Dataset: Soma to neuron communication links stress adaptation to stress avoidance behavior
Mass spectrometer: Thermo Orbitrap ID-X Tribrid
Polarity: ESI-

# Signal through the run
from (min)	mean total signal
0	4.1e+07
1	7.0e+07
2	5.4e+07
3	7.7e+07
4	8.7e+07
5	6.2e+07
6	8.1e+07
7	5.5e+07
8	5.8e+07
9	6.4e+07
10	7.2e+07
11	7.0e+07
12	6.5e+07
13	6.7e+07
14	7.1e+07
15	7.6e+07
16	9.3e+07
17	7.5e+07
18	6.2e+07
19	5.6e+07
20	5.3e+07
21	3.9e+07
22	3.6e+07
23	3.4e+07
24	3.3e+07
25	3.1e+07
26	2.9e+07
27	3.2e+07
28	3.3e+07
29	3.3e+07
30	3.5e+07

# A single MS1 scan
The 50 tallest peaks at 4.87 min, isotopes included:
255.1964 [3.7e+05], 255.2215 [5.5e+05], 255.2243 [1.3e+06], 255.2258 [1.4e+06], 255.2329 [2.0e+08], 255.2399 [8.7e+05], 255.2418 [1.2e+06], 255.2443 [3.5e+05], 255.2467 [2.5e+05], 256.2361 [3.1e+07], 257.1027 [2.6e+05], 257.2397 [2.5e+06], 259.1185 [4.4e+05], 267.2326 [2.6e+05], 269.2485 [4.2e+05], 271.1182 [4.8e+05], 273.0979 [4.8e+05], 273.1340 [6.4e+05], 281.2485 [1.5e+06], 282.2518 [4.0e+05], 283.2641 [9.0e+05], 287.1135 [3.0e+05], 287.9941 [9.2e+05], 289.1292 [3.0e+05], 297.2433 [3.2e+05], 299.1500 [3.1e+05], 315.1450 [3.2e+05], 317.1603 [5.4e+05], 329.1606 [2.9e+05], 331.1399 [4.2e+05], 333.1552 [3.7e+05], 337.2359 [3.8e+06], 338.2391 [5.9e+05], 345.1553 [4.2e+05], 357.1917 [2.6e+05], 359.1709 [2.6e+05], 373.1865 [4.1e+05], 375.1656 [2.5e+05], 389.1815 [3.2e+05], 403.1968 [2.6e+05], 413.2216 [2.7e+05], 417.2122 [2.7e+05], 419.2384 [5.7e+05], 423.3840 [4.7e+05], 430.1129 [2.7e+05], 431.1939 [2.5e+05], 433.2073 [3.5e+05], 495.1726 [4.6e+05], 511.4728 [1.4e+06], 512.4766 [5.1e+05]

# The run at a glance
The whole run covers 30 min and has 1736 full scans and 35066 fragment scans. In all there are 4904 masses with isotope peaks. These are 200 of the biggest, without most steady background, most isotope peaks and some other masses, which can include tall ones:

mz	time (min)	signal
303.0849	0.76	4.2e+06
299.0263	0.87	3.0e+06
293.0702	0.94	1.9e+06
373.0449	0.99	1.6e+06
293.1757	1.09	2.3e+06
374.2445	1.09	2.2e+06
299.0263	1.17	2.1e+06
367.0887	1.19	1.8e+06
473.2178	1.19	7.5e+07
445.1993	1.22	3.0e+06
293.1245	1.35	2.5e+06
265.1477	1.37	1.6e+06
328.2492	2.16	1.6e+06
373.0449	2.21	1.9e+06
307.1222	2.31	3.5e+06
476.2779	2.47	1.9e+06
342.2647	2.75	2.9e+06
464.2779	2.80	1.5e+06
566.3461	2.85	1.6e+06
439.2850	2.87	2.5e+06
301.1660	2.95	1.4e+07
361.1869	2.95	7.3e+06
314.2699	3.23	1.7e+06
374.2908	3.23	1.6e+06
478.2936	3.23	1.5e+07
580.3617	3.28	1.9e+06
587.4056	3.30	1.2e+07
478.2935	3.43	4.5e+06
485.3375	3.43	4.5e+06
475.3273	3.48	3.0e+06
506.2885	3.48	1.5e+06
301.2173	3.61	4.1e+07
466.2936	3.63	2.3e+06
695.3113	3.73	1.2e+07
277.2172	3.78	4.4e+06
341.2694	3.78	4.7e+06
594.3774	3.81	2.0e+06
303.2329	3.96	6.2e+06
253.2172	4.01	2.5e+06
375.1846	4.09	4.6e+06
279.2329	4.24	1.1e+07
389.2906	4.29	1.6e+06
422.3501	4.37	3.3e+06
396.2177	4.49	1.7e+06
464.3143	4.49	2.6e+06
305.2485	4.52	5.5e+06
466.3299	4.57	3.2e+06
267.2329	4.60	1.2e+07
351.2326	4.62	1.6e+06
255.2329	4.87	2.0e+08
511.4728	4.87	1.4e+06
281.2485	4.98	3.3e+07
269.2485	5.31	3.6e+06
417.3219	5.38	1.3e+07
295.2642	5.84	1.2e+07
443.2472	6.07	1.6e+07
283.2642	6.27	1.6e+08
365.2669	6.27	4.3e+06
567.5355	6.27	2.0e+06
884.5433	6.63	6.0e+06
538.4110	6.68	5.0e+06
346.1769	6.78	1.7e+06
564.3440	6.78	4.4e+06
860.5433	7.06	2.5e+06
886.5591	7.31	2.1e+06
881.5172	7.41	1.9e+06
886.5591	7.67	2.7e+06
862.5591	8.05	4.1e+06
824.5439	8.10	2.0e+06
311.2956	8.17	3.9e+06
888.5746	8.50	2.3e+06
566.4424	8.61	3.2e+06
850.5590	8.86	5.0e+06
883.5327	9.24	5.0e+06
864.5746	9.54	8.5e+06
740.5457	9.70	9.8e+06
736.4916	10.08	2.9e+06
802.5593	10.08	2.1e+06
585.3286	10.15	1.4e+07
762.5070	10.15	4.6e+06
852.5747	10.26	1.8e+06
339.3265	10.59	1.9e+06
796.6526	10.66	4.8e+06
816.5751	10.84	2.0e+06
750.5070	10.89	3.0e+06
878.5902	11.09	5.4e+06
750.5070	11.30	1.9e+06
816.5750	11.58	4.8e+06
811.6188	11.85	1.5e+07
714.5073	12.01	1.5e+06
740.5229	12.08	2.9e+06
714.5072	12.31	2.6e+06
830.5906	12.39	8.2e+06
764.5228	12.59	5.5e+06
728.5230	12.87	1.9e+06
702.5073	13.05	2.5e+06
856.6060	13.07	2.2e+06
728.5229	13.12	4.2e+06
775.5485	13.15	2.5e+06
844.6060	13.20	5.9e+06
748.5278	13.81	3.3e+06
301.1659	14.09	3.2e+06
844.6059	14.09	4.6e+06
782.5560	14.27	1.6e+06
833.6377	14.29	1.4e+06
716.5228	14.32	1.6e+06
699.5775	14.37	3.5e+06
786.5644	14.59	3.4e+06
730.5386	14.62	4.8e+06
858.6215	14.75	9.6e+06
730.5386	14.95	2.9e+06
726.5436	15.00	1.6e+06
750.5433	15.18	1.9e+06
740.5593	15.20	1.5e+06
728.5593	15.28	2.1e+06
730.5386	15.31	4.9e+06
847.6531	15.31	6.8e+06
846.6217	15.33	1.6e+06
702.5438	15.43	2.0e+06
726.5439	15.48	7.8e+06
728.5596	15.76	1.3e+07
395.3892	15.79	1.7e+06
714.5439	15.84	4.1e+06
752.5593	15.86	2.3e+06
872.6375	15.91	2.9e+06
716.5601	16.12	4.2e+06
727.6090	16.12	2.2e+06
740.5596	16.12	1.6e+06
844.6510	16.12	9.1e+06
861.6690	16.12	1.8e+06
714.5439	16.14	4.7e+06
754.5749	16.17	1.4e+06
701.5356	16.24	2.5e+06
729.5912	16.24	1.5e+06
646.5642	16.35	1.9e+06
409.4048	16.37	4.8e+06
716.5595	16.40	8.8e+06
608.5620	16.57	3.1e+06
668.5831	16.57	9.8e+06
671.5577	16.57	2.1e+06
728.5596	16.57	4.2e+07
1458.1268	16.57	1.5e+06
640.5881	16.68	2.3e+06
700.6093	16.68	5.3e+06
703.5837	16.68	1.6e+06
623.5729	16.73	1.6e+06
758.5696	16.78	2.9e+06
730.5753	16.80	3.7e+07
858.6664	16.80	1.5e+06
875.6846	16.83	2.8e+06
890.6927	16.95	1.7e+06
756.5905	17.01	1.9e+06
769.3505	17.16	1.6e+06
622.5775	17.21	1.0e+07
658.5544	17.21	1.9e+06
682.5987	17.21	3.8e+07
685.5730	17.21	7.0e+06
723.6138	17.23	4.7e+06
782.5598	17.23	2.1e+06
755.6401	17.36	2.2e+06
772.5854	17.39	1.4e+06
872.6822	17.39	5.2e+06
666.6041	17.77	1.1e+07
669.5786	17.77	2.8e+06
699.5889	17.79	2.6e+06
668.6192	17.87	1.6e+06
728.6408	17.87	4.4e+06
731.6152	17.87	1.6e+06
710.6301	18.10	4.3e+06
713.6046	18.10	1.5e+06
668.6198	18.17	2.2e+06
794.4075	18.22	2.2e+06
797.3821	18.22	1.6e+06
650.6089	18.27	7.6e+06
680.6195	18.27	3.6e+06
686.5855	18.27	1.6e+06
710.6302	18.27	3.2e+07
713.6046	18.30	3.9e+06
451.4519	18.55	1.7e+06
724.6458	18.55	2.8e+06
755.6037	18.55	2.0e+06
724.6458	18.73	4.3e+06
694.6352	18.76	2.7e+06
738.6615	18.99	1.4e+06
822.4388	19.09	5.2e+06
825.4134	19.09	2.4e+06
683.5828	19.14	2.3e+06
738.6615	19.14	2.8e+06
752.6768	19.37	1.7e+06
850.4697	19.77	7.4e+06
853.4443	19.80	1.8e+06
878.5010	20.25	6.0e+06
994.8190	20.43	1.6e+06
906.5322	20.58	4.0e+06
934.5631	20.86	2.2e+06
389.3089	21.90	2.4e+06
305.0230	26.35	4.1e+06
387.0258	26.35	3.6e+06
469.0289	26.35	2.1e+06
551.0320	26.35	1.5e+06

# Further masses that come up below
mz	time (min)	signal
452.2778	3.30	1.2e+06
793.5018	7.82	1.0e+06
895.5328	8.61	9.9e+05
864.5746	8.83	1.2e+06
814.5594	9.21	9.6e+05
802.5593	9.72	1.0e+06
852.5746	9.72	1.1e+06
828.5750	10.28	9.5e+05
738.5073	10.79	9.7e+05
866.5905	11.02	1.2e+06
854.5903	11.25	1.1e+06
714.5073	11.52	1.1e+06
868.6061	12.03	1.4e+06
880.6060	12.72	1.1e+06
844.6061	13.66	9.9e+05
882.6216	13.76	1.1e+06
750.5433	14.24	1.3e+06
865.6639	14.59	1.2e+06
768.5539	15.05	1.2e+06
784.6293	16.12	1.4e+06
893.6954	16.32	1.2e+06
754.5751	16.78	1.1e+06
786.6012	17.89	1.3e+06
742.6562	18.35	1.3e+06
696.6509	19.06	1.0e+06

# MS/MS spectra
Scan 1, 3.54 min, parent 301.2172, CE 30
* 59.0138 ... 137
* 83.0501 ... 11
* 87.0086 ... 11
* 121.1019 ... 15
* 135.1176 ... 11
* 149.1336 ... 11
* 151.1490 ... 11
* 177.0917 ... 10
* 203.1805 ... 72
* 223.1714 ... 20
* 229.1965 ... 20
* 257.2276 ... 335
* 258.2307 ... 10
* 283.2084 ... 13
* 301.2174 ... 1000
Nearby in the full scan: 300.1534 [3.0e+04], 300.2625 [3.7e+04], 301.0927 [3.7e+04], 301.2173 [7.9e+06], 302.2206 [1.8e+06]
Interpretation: Tentative: FA 20:5 (C20H30O2, [M-H]-). Double-bond position and branching are not determined. Belongs to fatty acid.
Peak assignments:
59.0138 = C2H3O2-
83.0501 = C5H7O-
135.1176 = C10H15-
203.1805 = C15H23- loss of C5H6O2
257.2276 = C19H29- loss of CO2
301.2174 = C20H29O2- precursor

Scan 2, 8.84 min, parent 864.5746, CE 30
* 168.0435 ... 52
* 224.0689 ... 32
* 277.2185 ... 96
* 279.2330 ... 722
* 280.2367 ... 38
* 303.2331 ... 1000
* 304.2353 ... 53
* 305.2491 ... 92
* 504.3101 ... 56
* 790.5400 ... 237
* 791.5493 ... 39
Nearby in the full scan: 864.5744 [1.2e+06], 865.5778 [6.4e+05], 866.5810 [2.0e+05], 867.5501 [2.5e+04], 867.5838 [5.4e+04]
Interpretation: Lipid: PC 18:2_20:4 (C46H80NO8P, [M+CH3COO]-). Double-bond positions are not determined.
Peak assignments:
168.0435 = C4H11NO4P-
279.2330 = C18H31O2-
303.2331 = C20H31O2-
305.2491 = C20H33O2-
504.3101 = C25H47NO7P-
790.5400 = C45H77NO8P- loss of C3H6O2

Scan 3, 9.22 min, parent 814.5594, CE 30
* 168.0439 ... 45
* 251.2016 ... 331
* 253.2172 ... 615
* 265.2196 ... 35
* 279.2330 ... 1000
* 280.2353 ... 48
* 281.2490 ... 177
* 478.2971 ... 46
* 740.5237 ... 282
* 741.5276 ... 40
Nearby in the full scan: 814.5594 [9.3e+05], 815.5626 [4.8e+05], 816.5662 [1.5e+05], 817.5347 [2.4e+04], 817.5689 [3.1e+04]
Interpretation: Fragments are those of a phosphatidylcholine. Mass fits PC 16:1_18:2, C42H78NO8P, as [M+CH3COO]-.
Peak assignments:
168.0439 = C4H11NO4P-
251.2016 = C16H27O2-
253.2172 = C16H29O2-
279.2330 = C18H31O2-
281.2490 = C18H33O2-
740.5237 = C41H75NO8P- loss of C3H6O2

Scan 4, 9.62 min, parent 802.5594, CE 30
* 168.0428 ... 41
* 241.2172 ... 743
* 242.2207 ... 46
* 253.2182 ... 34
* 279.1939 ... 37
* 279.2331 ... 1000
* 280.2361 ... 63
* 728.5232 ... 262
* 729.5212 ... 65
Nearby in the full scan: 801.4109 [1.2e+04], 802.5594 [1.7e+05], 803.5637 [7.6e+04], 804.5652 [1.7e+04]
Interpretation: Lipid: PC 15:0_18:2 (C41H78NO8P, [M+CH3COO]-). Chain lengths come from the fragments; sn-positions and double-bond positions are open.
Peak assignments:
168.0428 = C4H11NO4P-
241.2172 = C15H29O2-
279.2331 = C18H31O2-
728.5232 = C40H75NO8P- loss of C3H6O2

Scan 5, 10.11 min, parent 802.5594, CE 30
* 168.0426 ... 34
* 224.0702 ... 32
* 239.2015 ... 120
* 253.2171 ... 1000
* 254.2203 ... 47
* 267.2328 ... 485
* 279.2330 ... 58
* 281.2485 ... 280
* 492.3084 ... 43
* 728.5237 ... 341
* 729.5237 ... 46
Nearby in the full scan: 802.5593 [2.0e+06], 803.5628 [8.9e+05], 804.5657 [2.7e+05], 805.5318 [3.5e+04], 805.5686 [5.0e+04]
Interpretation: Lipid: PC 16:1_17:1 (C41H78NO8P, [M+CH3COO]-). Chain lengths come from the fragments; sn-positions and double-bond positions are open.
Peak assignments:
239.2015 = C15H27O2-
253.2171 = C16H29O2-
267.2328 = C17H31O2-
279.2330 = C18H31O2-
281.2485 = C18H33O2-
492.3084 = C24H47NO7P-
728.5237 = C40H75NO8P- loss of C3H6O2

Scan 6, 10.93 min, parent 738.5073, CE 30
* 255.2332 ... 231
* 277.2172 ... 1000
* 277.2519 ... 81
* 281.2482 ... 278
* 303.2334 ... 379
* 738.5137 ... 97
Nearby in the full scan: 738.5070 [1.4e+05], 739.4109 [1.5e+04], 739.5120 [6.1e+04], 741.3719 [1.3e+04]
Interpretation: Lipid PE 36:4 (C41H74NO8P, [M-H]-); chains and positions are not fixed.
Peak assignments:
255.2332 = C16H31O2-
277.2172 = C18H29O2-
281.2482 = C18H33O2-
303.2334 = C20H31O2-
738.5137 = C41H73NO8P- precursor

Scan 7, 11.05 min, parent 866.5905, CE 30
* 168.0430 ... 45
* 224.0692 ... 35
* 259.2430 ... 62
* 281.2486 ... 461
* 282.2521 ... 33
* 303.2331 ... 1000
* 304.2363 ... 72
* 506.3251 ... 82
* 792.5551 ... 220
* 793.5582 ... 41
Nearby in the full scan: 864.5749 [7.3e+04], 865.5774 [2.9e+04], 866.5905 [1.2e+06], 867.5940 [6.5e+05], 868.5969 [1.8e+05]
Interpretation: Level 3: PC 18:1_20:4 | C46H82NO8P | [M+CH3COO]-.
Peak assignments:
168.0430 = C4H11NO4P-
259.2430 = C19H31-
281.2486 = C18H33O2-
303.2331 = C20H31O2-
506.3251 = C25H49NO7P-
792.5551 = C45H79NO8P- loss of C3H6O2

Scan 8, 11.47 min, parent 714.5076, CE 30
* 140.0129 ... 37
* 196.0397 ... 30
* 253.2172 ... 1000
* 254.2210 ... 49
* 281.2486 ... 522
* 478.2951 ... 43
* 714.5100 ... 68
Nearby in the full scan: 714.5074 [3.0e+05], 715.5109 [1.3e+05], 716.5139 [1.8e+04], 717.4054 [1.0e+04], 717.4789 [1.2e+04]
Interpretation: Lipid: PE 16:1_18:1 (C39H74NO8P, [M-H]-).
Peak assignments:
253.2172 = C16H29O2-
281.2486 = C18H33O2-
478.2951 = C23H45NO7P-
714.5100 = C39H73NO8P- precursor

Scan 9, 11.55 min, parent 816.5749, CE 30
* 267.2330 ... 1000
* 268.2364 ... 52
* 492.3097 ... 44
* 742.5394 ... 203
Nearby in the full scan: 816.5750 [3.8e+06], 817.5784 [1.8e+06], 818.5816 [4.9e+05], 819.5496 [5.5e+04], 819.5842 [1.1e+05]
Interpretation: [M+CH3COO]- of PC 17:1_17:1, C42H80NO8P (rule-based lipid annotation). Double-bond positions are not determined.
Peak assignments:
267.2330 = C17H31O2-
492.3097 = C24H47NO7P-
742.5394 = C41H77NO8P- loss of C3H6O2

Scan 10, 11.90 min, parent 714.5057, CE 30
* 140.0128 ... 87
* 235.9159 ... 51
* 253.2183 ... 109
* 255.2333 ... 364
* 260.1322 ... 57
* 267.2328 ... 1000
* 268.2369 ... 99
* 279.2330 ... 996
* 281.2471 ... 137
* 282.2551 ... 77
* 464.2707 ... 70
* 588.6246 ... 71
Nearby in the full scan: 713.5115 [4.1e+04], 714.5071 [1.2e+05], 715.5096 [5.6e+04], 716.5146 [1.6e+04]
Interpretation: phosphatidylethanolamine; PE 34:2; C39H74NO8P; [M-H]-. Sum composition; the individual chains are not resolved.
Peak assignments:
140.0128 = C2H7NO4P-
253.2183 = C16H29O2-
255.2333 = C16H31O2-
267.2328 = C17H31O2-
279.2330 = C18H31O2-

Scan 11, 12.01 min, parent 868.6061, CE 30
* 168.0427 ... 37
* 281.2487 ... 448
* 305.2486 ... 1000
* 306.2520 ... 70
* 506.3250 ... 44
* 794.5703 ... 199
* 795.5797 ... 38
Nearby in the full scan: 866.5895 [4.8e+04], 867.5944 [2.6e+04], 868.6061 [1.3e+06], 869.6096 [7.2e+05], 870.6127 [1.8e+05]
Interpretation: Fragments are those of a phosphatidylcholine. Mass fits PC 18:1_20:3, C46H84NO8P, as [M+CH3COO]-. Chain lengths come from the fragments; sn-positions and double-bond positions are open.
Peak assignments:
281.2487 = C18H33O2-
305.2486 = C20H33O2-
506.3250 = C25H49NO7P-
794.5703 = C45H81NO8P- loss of C3H6O2

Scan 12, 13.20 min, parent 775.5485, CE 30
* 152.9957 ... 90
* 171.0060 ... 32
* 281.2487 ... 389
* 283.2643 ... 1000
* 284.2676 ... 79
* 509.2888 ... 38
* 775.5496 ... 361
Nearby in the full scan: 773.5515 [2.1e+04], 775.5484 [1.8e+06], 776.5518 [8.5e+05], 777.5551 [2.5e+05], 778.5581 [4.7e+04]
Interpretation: Lipid: PG 18:0_18:1 (C42H81O10P, [M-H]-). Double-bond positions are not determined.
Peak assignments:
152.9957 = C3H6O5P-
281.2487 = C18H33O2-
283.2643 = C18H35O2-
775.5496 = C42H80O10P- precursor

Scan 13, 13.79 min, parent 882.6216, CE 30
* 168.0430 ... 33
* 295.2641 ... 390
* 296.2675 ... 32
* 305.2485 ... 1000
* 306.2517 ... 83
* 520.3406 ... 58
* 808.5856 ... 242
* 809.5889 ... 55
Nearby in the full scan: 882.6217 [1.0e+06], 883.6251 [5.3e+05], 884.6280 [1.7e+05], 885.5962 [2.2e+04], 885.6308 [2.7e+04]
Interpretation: Level 3: PC 19:1_20:3 | C47H86NO8P | [M+CH3COO]-.
Peak assignments:
295.2641 = C19H35O2-
305.2485 = C20H33O2-
520.3406 = C26H51NO7P-
808.5856 = C46H83NO8P- loss of C3H6O2

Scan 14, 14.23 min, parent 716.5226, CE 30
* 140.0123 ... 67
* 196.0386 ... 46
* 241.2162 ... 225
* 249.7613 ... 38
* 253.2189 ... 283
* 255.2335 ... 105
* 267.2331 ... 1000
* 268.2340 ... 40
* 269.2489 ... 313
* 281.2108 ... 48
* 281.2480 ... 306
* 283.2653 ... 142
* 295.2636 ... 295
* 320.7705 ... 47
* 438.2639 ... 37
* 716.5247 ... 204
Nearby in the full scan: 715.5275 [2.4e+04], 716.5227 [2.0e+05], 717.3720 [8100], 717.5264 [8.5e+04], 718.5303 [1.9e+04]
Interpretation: Lipid: PE 34:1 (C39H76NO8P, [M-H]-).
Peak assignments:
140.0123 = C2H7NO4P-
196.0386 = C5H11NO5P-
255.2335 = C16H31O2-
267.2331 = C17H31O2-
269.2489 = C17H33O2-
281.2480 = C18H33O2-
295.2636 = C19H35O2-
716.5247 = C39H75NO8P- precursor

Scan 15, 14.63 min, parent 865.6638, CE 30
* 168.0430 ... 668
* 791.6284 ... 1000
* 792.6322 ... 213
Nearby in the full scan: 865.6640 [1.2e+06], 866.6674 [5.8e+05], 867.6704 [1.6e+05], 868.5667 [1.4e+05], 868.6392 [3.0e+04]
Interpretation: A weak lead: SM 39:0;O4, C44H91N2O8P, [M+CH3COO]-.
Peak assignments:
168.0430 = C4H11NO4P-
791.6284 = C43H88N2O8P- loss of C3H6O2

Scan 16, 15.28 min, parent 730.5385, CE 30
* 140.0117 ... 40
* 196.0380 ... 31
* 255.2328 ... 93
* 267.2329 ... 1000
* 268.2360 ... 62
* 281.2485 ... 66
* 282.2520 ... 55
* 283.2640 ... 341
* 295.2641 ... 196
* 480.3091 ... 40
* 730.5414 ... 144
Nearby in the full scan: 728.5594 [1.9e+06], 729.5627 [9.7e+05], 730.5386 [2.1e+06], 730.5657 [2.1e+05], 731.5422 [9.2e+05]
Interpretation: The fragments point to phosphatidylethanolamine: PE 17:1_18:0, C40H78NO8P, [M-H]-. Chain lengths come from the fragments; sn-positions and double-bond positions are open.
Peak assignments:
140.0117 = C2H7NO4P-
255.2328 = C16H31O2-
267.2329 = C17H31O2-
281.2485 = C18H33O2-
283.2640 = C18H35O2-
295.2641 = C19H35O2-
480.3091 = C23H47NO7P-
730.5414 = C40H77NO8P- precursor

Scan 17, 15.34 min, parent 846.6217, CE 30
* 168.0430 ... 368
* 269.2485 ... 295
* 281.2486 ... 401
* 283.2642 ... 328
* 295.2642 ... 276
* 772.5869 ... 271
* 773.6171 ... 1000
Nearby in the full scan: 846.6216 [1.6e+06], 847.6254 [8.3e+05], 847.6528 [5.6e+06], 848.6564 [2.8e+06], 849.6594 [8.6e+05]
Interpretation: phosphatidylcholine; PC 36:1; C44H86NO8P; [M+CH3COO]-. Only the total of carbons and double bonds is known.
Peak assignments:
168.0430 = C4H11NO4P-
269.2485 = C17H33O2-
281.2486 = C18H33O2-
283.2642 = C18H35O2-
295.2642 = C19H35O2-
772.5869 = C43H83NO8P- loss of C3H6O2

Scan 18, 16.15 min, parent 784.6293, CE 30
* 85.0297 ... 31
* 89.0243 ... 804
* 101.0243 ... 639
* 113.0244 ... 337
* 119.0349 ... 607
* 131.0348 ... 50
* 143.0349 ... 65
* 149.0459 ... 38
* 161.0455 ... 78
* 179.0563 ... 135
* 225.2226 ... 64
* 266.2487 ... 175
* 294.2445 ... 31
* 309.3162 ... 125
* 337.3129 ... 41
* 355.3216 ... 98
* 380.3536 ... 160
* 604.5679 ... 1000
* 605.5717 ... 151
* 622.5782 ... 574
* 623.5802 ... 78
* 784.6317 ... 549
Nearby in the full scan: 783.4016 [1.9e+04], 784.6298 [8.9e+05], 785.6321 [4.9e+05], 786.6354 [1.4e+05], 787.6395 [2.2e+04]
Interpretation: Lipid HexCer 39:1;O3 (C45H87NO9, [M-H]-); chains and positions are not fixed.
Peak assignments:
89.0243 = C3H5O3-
101.0243 = C4H5O3-
113.0244 = C5H5O3-
119.0349 = C4H7O4-
131.0348 = C5H7O4-
143.0349 = C6H7O4-
161.0455 = C6H9O5-
179.0563 = C6H11O6-
225.2226 = C15H29O-
266.2487 = C17H32NO-
309.3162 = C21H41O-
355.3216 = C22H43O3-
380.3536 = C24H46NO2-
604.5679 = C39H74NO3-
622.5782 = C39H76NO4-
784.6317 = C45H86NO9- precursor

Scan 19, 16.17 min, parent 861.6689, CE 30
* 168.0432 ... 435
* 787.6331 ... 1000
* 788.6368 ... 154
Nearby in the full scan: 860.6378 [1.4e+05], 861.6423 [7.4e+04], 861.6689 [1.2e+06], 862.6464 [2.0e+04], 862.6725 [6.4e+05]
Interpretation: Lipid SM 40:1;O3 (C45H91N2O7P, [M+CH3COO]-); chains and positions are not fixed.
Peak assignments:
168.0432 = C4H11NO4P-
787.6331 = C44H88N2O7P- loss of C3H6O2

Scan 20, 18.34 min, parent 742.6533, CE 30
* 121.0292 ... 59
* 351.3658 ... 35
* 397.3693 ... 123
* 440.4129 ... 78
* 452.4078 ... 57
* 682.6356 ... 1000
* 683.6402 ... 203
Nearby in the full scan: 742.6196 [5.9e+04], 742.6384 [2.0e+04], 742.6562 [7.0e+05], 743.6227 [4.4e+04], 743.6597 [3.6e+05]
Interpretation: Lipid Cer 42:0;O4 (C42H85NO5, [M+CH3COO]-); chains and positions are not fixed.
Peak assignments:
121.0292 = C7H5O2-
397.3693 = C25H49O3-
682.6356 = C42H84NO5- loss of C2H4O2

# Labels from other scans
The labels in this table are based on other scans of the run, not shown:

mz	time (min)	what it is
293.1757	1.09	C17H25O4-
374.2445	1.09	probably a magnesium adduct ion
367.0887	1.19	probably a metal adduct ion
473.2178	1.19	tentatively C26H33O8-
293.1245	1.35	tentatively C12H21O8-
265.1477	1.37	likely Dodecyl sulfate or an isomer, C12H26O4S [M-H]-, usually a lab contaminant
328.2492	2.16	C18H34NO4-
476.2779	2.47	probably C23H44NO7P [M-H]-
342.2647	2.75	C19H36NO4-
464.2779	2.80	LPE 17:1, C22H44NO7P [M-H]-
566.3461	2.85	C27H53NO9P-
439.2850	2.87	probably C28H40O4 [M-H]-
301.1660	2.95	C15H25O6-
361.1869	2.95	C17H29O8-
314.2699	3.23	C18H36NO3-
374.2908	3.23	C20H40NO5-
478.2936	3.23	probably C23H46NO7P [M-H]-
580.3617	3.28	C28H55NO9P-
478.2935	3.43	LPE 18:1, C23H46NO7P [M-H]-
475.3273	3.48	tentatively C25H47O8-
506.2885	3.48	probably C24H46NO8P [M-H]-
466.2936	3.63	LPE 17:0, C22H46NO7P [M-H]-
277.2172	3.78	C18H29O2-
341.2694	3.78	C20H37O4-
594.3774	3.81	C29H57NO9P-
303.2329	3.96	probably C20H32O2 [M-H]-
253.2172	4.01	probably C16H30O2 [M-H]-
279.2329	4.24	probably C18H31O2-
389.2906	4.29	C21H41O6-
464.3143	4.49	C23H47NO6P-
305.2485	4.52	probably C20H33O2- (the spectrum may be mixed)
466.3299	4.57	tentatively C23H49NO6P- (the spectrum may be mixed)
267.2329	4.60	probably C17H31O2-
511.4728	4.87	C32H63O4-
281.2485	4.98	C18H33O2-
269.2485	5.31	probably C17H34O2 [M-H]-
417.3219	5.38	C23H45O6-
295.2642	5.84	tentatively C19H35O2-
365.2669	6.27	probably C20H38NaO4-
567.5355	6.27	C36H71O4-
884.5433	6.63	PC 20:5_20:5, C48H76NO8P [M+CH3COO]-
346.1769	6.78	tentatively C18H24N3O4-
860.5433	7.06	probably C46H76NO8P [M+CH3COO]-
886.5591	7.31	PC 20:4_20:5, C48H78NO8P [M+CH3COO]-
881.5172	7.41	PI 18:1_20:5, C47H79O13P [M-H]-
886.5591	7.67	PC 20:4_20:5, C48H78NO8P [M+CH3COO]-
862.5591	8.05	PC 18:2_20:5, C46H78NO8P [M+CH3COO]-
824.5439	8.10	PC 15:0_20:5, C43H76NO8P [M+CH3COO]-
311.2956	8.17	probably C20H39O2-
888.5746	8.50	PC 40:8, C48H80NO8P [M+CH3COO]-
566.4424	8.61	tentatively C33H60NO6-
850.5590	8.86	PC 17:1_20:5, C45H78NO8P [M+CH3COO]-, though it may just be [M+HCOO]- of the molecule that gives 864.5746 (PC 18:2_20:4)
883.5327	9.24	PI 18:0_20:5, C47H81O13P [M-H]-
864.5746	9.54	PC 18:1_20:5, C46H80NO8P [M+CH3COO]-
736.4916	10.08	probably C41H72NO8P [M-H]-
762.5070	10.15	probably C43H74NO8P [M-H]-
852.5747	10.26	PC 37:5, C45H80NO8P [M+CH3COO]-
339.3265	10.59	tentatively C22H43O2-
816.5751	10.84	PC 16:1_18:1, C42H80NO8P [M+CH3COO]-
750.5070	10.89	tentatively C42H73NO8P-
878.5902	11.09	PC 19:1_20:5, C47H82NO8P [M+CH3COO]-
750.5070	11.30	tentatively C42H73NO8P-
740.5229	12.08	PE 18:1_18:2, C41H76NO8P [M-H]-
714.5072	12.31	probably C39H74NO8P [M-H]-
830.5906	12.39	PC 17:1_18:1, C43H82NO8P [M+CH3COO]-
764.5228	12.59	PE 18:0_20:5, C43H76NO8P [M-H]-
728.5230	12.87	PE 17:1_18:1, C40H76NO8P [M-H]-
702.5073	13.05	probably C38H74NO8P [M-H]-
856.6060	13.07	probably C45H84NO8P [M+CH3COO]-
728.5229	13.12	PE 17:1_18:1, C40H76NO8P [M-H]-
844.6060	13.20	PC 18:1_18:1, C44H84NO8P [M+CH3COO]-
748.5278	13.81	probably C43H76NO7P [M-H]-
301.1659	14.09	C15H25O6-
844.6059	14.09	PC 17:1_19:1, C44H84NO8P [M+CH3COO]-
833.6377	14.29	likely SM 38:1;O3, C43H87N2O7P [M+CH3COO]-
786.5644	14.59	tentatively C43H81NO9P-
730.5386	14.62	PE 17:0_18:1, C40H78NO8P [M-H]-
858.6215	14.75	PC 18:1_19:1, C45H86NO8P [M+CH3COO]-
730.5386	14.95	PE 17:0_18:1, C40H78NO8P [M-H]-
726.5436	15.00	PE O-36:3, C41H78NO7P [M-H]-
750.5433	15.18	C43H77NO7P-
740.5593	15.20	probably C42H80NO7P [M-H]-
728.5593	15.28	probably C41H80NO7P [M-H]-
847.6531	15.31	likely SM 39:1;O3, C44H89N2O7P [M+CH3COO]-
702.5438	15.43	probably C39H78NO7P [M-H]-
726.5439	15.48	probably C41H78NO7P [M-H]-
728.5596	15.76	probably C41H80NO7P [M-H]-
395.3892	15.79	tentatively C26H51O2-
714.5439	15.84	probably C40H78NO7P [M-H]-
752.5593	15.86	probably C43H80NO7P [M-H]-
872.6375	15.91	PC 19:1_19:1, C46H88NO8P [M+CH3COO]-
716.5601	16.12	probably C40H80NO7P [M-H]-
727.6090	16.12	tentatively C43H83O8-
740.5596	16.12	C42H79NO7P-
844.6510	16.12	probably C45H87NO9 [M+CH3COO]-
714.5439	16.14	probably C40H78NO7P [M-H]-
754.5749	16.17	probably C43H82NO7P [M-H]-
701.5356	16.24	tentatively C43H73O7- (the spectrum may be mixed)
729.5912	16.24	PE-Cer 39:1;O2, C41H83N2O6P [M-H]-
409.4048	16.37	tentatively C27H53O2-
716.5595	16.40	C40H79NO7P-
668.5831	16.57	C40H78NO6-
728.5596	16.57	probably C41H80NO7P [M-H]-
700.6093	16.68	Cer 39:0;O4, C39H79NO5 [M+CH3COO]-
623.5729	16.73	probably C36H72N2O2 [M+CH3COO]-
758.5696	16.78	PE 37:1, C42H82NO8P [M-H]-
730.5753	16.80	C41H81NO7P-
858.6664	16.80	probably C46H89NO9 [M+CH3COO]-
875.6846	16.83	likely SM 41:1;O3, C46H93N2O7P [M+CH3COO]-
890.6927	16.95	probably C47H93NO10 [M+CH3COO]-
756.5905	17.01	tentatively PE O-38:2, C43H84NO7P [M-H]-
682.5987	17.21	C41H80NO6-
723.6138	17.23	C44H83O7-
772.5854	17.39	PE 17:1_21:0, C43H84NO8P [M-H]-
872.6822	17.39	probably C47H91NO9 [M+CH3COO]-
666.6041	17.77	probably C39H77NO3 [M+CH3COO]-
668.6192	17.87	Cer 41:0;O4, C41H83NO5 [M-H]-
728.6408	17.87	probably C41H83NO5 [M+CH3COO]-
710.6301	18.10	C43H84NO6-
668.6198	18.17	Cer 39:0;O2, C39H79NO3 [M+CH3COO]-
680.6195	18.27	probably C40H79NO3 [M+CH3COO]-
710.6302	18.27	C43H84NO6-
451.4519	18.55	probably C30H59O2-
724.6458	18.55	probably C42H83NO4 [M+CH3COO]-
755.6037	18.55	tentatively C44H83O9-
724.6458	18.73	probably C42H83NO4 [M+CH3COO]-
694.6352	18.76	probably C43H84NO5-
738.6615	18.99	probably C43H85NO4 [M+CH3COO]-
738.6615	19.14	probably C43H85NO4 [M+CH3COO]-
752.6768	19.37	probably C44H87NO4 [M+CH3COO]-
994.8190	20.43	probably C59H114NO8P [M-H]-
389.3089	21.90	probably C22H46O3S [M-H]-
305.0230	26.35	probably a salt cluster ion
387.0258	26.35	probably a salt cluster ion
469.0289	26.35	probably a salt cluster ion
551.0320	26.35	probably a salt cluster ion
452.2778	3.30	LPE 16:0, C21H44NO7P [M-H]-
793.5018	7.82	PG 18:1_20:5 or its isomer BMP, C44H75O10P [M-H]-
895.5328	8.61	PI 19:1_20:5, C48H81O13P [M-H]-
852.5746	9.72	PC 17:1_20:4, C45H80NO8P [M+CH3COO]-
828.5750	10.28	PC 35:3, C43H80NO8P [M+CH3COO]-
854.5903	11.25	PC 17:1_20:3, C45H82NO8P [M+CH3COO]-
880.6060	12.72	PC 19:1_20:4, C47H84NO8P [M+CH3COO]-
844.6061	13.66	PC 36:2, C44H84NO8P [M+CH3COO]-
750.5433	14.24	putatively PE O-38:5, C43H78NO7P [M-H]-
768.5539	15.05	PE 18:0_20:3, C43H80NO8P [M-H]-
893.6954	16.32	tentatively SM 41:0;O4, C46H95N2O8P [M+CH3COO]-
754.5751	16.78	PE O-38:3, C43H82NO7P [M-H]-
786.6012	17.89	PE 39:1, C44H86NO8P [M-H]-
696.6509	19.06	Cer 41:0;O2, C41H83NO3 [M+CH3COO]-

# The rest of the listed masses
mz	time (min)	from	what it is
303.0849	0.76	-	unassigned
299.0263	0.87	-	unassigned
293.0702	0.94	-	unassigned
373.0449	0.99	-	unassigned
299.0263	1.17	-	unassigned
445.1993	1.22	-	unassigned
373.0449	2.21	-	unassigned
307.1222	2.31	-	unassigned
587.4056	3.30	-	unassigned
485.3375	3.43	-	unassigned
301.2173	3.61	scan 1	tentatively FA 20:5 or an isomer, C20H30O2 [M-H]-
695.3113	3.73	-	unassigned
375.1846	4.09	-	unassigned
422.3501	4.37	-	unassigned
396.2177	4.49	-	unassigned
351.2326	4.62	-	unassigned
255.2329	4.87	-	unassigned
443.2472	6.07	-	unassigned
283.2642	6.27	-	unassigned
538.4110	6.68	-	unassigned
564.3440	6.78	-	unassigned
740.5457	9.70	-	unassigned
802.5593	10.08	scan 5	PC 16:1_17:1, C41H78NO8P [M+CH3COO]-
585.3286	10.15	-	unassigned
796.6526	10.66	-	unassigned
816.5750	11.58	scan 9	PC 17:1_17:1, C42H80NO8P [M+CH3COO]-
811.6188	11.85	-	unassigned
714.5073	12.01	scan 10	PE 34:2, C39H74NO8P [M-H]-
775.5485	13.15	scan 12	PG 18:0_18:1 or its isomer BMP, C42H81O10P [M-H]-
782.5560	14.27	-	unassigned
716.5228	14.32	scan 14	PE 34:1, C39H76NO8P [M-H]-
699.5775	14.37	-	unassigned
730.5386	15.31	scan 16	PE 17:1_18:0, C40H78NO8P [M-H]-
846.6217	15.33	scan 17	PC 36:1, C44H86NO8P [M+CH3COO]-
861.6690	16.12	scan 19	SM 40:1;O3, C45H91N2O7P [M+CH3COO]-
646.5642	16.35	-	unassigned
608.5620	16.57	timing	probably [M-H]- of the molecule that gives 668.5831 (C38H75NO4)
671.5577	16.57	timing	probably [M+NO3]- of the molecule that gives 668.5831 (C38H75NO4)
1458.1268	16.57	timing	probably [2M-H]- of the molecule that gives 728.5596 (C41H80NO7P)
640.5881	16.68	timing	probably [M-H]- of the molecule that gives 700.6093 (Cer 39:0;O4)
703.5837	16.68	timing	probably [M+NO3]- of the molecule that gives 700.6093 (Cer 39:0;O4)
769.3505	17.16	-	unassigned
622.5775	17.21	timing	probably [M-H]- of the molecule that gives 682.5987 (C39H77NO4)
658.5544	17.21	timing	probably [M+Cl]- of the molecule that gives 682.5987 (C39H77NO4)
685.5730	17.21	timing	probably [M+NO3]- of the molecule that gives 682.5987 (C39H77NO4)
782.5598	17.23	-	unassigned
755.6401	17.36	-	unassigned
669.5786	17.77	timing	probably [M+NO3]- of the molecule that gives 666.6041 (C39H77NO3)
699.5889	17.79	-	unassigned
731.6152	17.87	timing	probably [M+NO3]- of the molecule that gives 668.6192 (Cer 41:0;O4)
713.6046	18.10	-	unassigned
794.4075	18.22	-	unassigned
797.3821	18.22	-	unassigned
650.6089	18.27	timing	probably [M-H]- of the molecule that gives 710.6302 (C41H81NO4)
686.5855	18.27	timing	probably [M+Cl]- of the molecule that gives 710.6302 (C41H81NO4)
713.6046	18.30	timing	probably [M+NO3]- of the molecule that gives 710.6302 (C41H81NO4)
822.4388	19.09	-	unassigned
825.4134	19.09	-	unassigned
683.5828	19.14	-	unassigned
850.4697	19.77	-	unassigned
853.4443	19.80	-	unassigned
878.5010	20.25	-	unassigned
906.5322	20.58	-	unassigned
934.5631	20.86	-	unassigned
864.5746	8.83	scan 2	PC 18:2_20:4, C46H80NO8P [M+CH3COO]-
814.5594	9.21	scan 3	PC 16:1_18:2, C42H78NO8P [M+CH3COO]-
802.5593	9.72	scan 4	PC 15:0_18:2, C41H78NO8P [M+CH3COO]-
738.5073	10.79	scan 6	PE 36:4, C41H74NO8P [M-H]-
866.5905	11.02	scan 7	PC 18:1_20:4, C46H82NO8P [M+CH3COO]-
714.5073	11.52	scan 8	PE 16:1_18:1, C39H74NO8P [M-H]-
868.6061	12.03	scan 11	PC 18:1_20:3, C46H84NO8P [M+CH3COO]-
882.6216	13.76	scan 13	PC 19:1_20:3, C47H86NO8P [M+CH3COO]-
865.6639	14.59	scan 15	tentatively SM 39:0;O4, C44H91N2O8P [M+CH3COO]-
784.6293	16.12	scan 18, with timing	probably [M-H]- of the molecule that gives 844.6510 (C45H87NO9)
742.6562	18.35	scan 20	Cer 42:0;O4, C42H85NO5 [M+CH3COO]-

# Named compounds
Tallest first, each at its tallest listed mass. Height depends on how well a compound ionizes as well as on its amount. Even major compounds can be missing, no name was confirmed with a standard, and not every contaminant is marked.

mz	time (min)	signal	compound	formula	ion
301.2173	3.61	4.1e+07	tentatively FA 20:5 or an isomer	C20H30O2	[M-H]-
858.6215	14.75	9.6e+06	PC 18:1_19:1	C45H86NO8P	[M+CH3COO]-
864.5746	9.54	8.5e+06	PC 18:1_20:5	C46H80NO8P	[M+CH3COO]-
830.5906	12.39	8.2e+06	PC 17:1_18:1	C43H82NO8P	[M+CH3COO]-
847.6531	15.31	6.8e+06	likely SM 39:1;O3	C44H89N2O7P	[M+CH3COO]-
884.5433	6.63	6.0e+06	PC 20:5_20:5	C48H76NO8P	[M+CH3COO]-
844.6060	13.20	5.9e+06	PC 18:1_18:1	C44H84NO8P	[M+CH3COO]-
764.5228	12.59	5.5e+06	PE 18:0_20:5	C43H76NO8P	[M-H]-
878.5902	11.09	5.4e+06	PC 19:1_20:5	C47H82NO8P	[M+CH3COO]-
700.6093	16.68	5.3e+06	Cer 39:0;O4	C39H79NO5	[M+CH3COO]-
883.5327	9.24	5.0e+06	PI 18:0_20:5	C47H81O13P	[M-H]-
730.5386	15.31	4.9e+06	PE 17:1_18:0	C40H78NO8P	[M-H]-
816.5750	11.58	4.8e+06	PC 17:1_17:1	C42H80NO8P	[M+CH3COO]-
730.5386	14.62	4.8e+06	PE 17:0_18:1	C40H78NO8P	[M-H]-
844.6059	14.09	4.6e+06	PC 17:1_19:1	C44H84NO8P	[M+CH3COO]-
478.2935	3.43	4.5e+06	LPE 18:1	C23H46NO7P	[M-H]-
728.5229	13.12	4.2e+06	PE 17:1_18:1	C40H76NO8P	[M-H]-
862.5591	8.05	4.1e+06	PC 18:2_20:5	C46H78NO8P	[M+CH3COO]-
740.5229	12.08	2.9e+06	PE 18:1_18:2	C41H76NO8P	[M-H]-
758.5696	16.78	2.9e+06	PE 37:1	C42H82NO8P	[M-H]-
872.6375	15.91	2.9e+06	PC 19:1_19:1	C46H88NO8P	[M+CH3COO]-
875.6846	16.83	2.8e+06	likely SM 41:1;O3	C46H93N2O7P	[M+CH3COO]-
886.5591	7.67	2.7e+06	PC 20:4_20:5	C48H78NO8P	[M+CH3COO]-
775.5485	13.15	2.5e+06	PG 18:0_18:1 or its isomer BMP	C42H81O10P	[M-H]-
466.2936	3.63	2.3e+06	LPE 17:0	C22H46NO7P	[M-H]-
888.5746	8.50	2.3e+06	PC 40:8	C48H80NO8P	[M+CH3COO]-
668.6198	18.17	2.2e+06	Cer 39:0;O2	C39H79NO3	[M+CH3COO]-
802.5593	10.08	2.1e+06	PC 16:1_17:1	C41H78NO8P	[M+CH3COO]-
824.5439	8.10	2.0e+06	PC 15:0_20:5	C43H76NO8P	[M+CH3COO]-
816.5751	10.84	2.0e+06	PC 16:1_18:1	C42H80NO8P	[M+CH3COO]-
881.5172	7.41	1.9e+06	PI 18:1_20:5	C47H79O13P	[M-H]-
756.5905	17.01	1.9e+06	tentatively PE O-38:2	C43H84NO7P	[M-H]-
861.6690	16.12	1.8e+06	SM 40:1;O3	C45H91N2O7P	[M+CH3COO]-
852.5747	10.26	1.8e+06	PC 37:5	C45H80NO8P	[M+CH3COO]-
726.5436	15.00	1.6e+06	PE O-36:3	C41H78NO7P	[M-H]-
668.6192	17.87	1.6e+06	Cer 41:0;O4	C41H83NO5	[M-H]-
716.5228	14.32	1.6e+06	PE 34:1	C39H76NO8P	[M-H]-
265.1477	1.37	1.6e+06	likely Dodecyl sulfate or an isomer, usually a lab contaminant	C12H26O4S	[M-H]-
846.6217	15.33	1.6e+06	PC 36:1	C44H86NO8P	[M+CH3COO]-
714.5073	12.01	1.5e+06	PE 34:2	C39H74NO8P	[M-H]-
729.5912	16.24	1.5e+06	PE-Cer 39:1;O2	C41H83N2O6P	[M-H]-
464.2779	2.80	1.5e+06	LPE 17:1	C22H44NO7P	[M-H]-
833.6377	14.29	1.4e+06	likely SM 38:1;O3	C43H87N2O7P	[M+CH3COO]-
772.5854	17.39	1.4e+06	PE 17:1_21:0	C43H84NO8P	[M-H]-
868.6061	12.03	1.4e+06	PC 18:1_20:3	C46H84NO8P	[M+CH3COO]-
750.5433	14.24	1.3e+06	putatively PE O-38:5	C43H78NO7P	[M-H]-
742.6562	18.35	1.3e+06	Cer 42:0;O4	C42H85NO5	[M+CH3COO]-
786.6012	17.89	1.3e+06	PE 39:1	C44H86NO8P	[M-H]-
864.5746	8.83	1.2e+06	PC 18:2_20:4	C46H80NO8P	[M+CH3COO]-
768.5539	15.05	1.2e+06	PE 18:0_20:3	C43H80NO8P	[M-H]-
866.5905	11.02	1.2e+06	PC 18:1_20:4	C46H82NO8P	[M+CH3COO]-
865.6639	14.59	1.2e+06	tentatively SM 39:0;O4	C44H91N2O8P	[M+CH3COO]-
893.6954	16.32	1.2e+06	tentatively SM 41:0;O4	C46H95N2O8P	[M+CH3COO]-
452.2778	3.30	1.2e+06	LPE 16:0	C21H44NO7P	[M-H]-
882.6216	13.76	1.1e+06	PC 19:1_20:3	C47H86NO8P	[M+CH3COO]-
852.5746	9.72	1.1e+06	PC 17:1_20:4	C45H80NO8P	[M+CH3COO]-
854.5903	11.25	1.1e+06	PC 17:1_20:3	C45H82NO8P	[M+CH3COO]-
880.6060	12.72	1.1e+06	PC 19:1_20:4	C47H84NO8P	[M+CH3COO]-
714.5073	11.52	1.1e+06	PE 16:1_18:1	C39H74NO8P	[M-H]-
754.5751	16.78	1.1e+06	PE O-38:3	C43H82NO7P	[M-H]-
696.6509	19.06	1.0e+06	Cer 41:0;O2	C41H83NO3	[M+CH3COO]-
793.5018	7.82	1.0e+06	PG 18:1_20:5 or its isomer BMP	C44H75O10P	[M-H]-
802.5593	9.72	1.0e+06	PC 15:0_18:2	C41H78NO8P	[M+CH3COO]-
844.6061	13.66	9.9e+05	PC 36:2	C44H84NO8P	[M+CH3COO]-
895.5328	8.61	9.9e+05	PI 19:1_20:5	C48H81O13P	[M-H]-
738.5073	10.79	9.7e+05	PE 36:4	C41H74NO8P	[M-H]-
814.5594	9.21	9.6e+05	PC 16:1_18:2	C42H78NO8P	[M+CH3COO]-
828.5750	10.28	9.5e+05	PC 35:3	C43H80NO8P	[M+CH3COO]-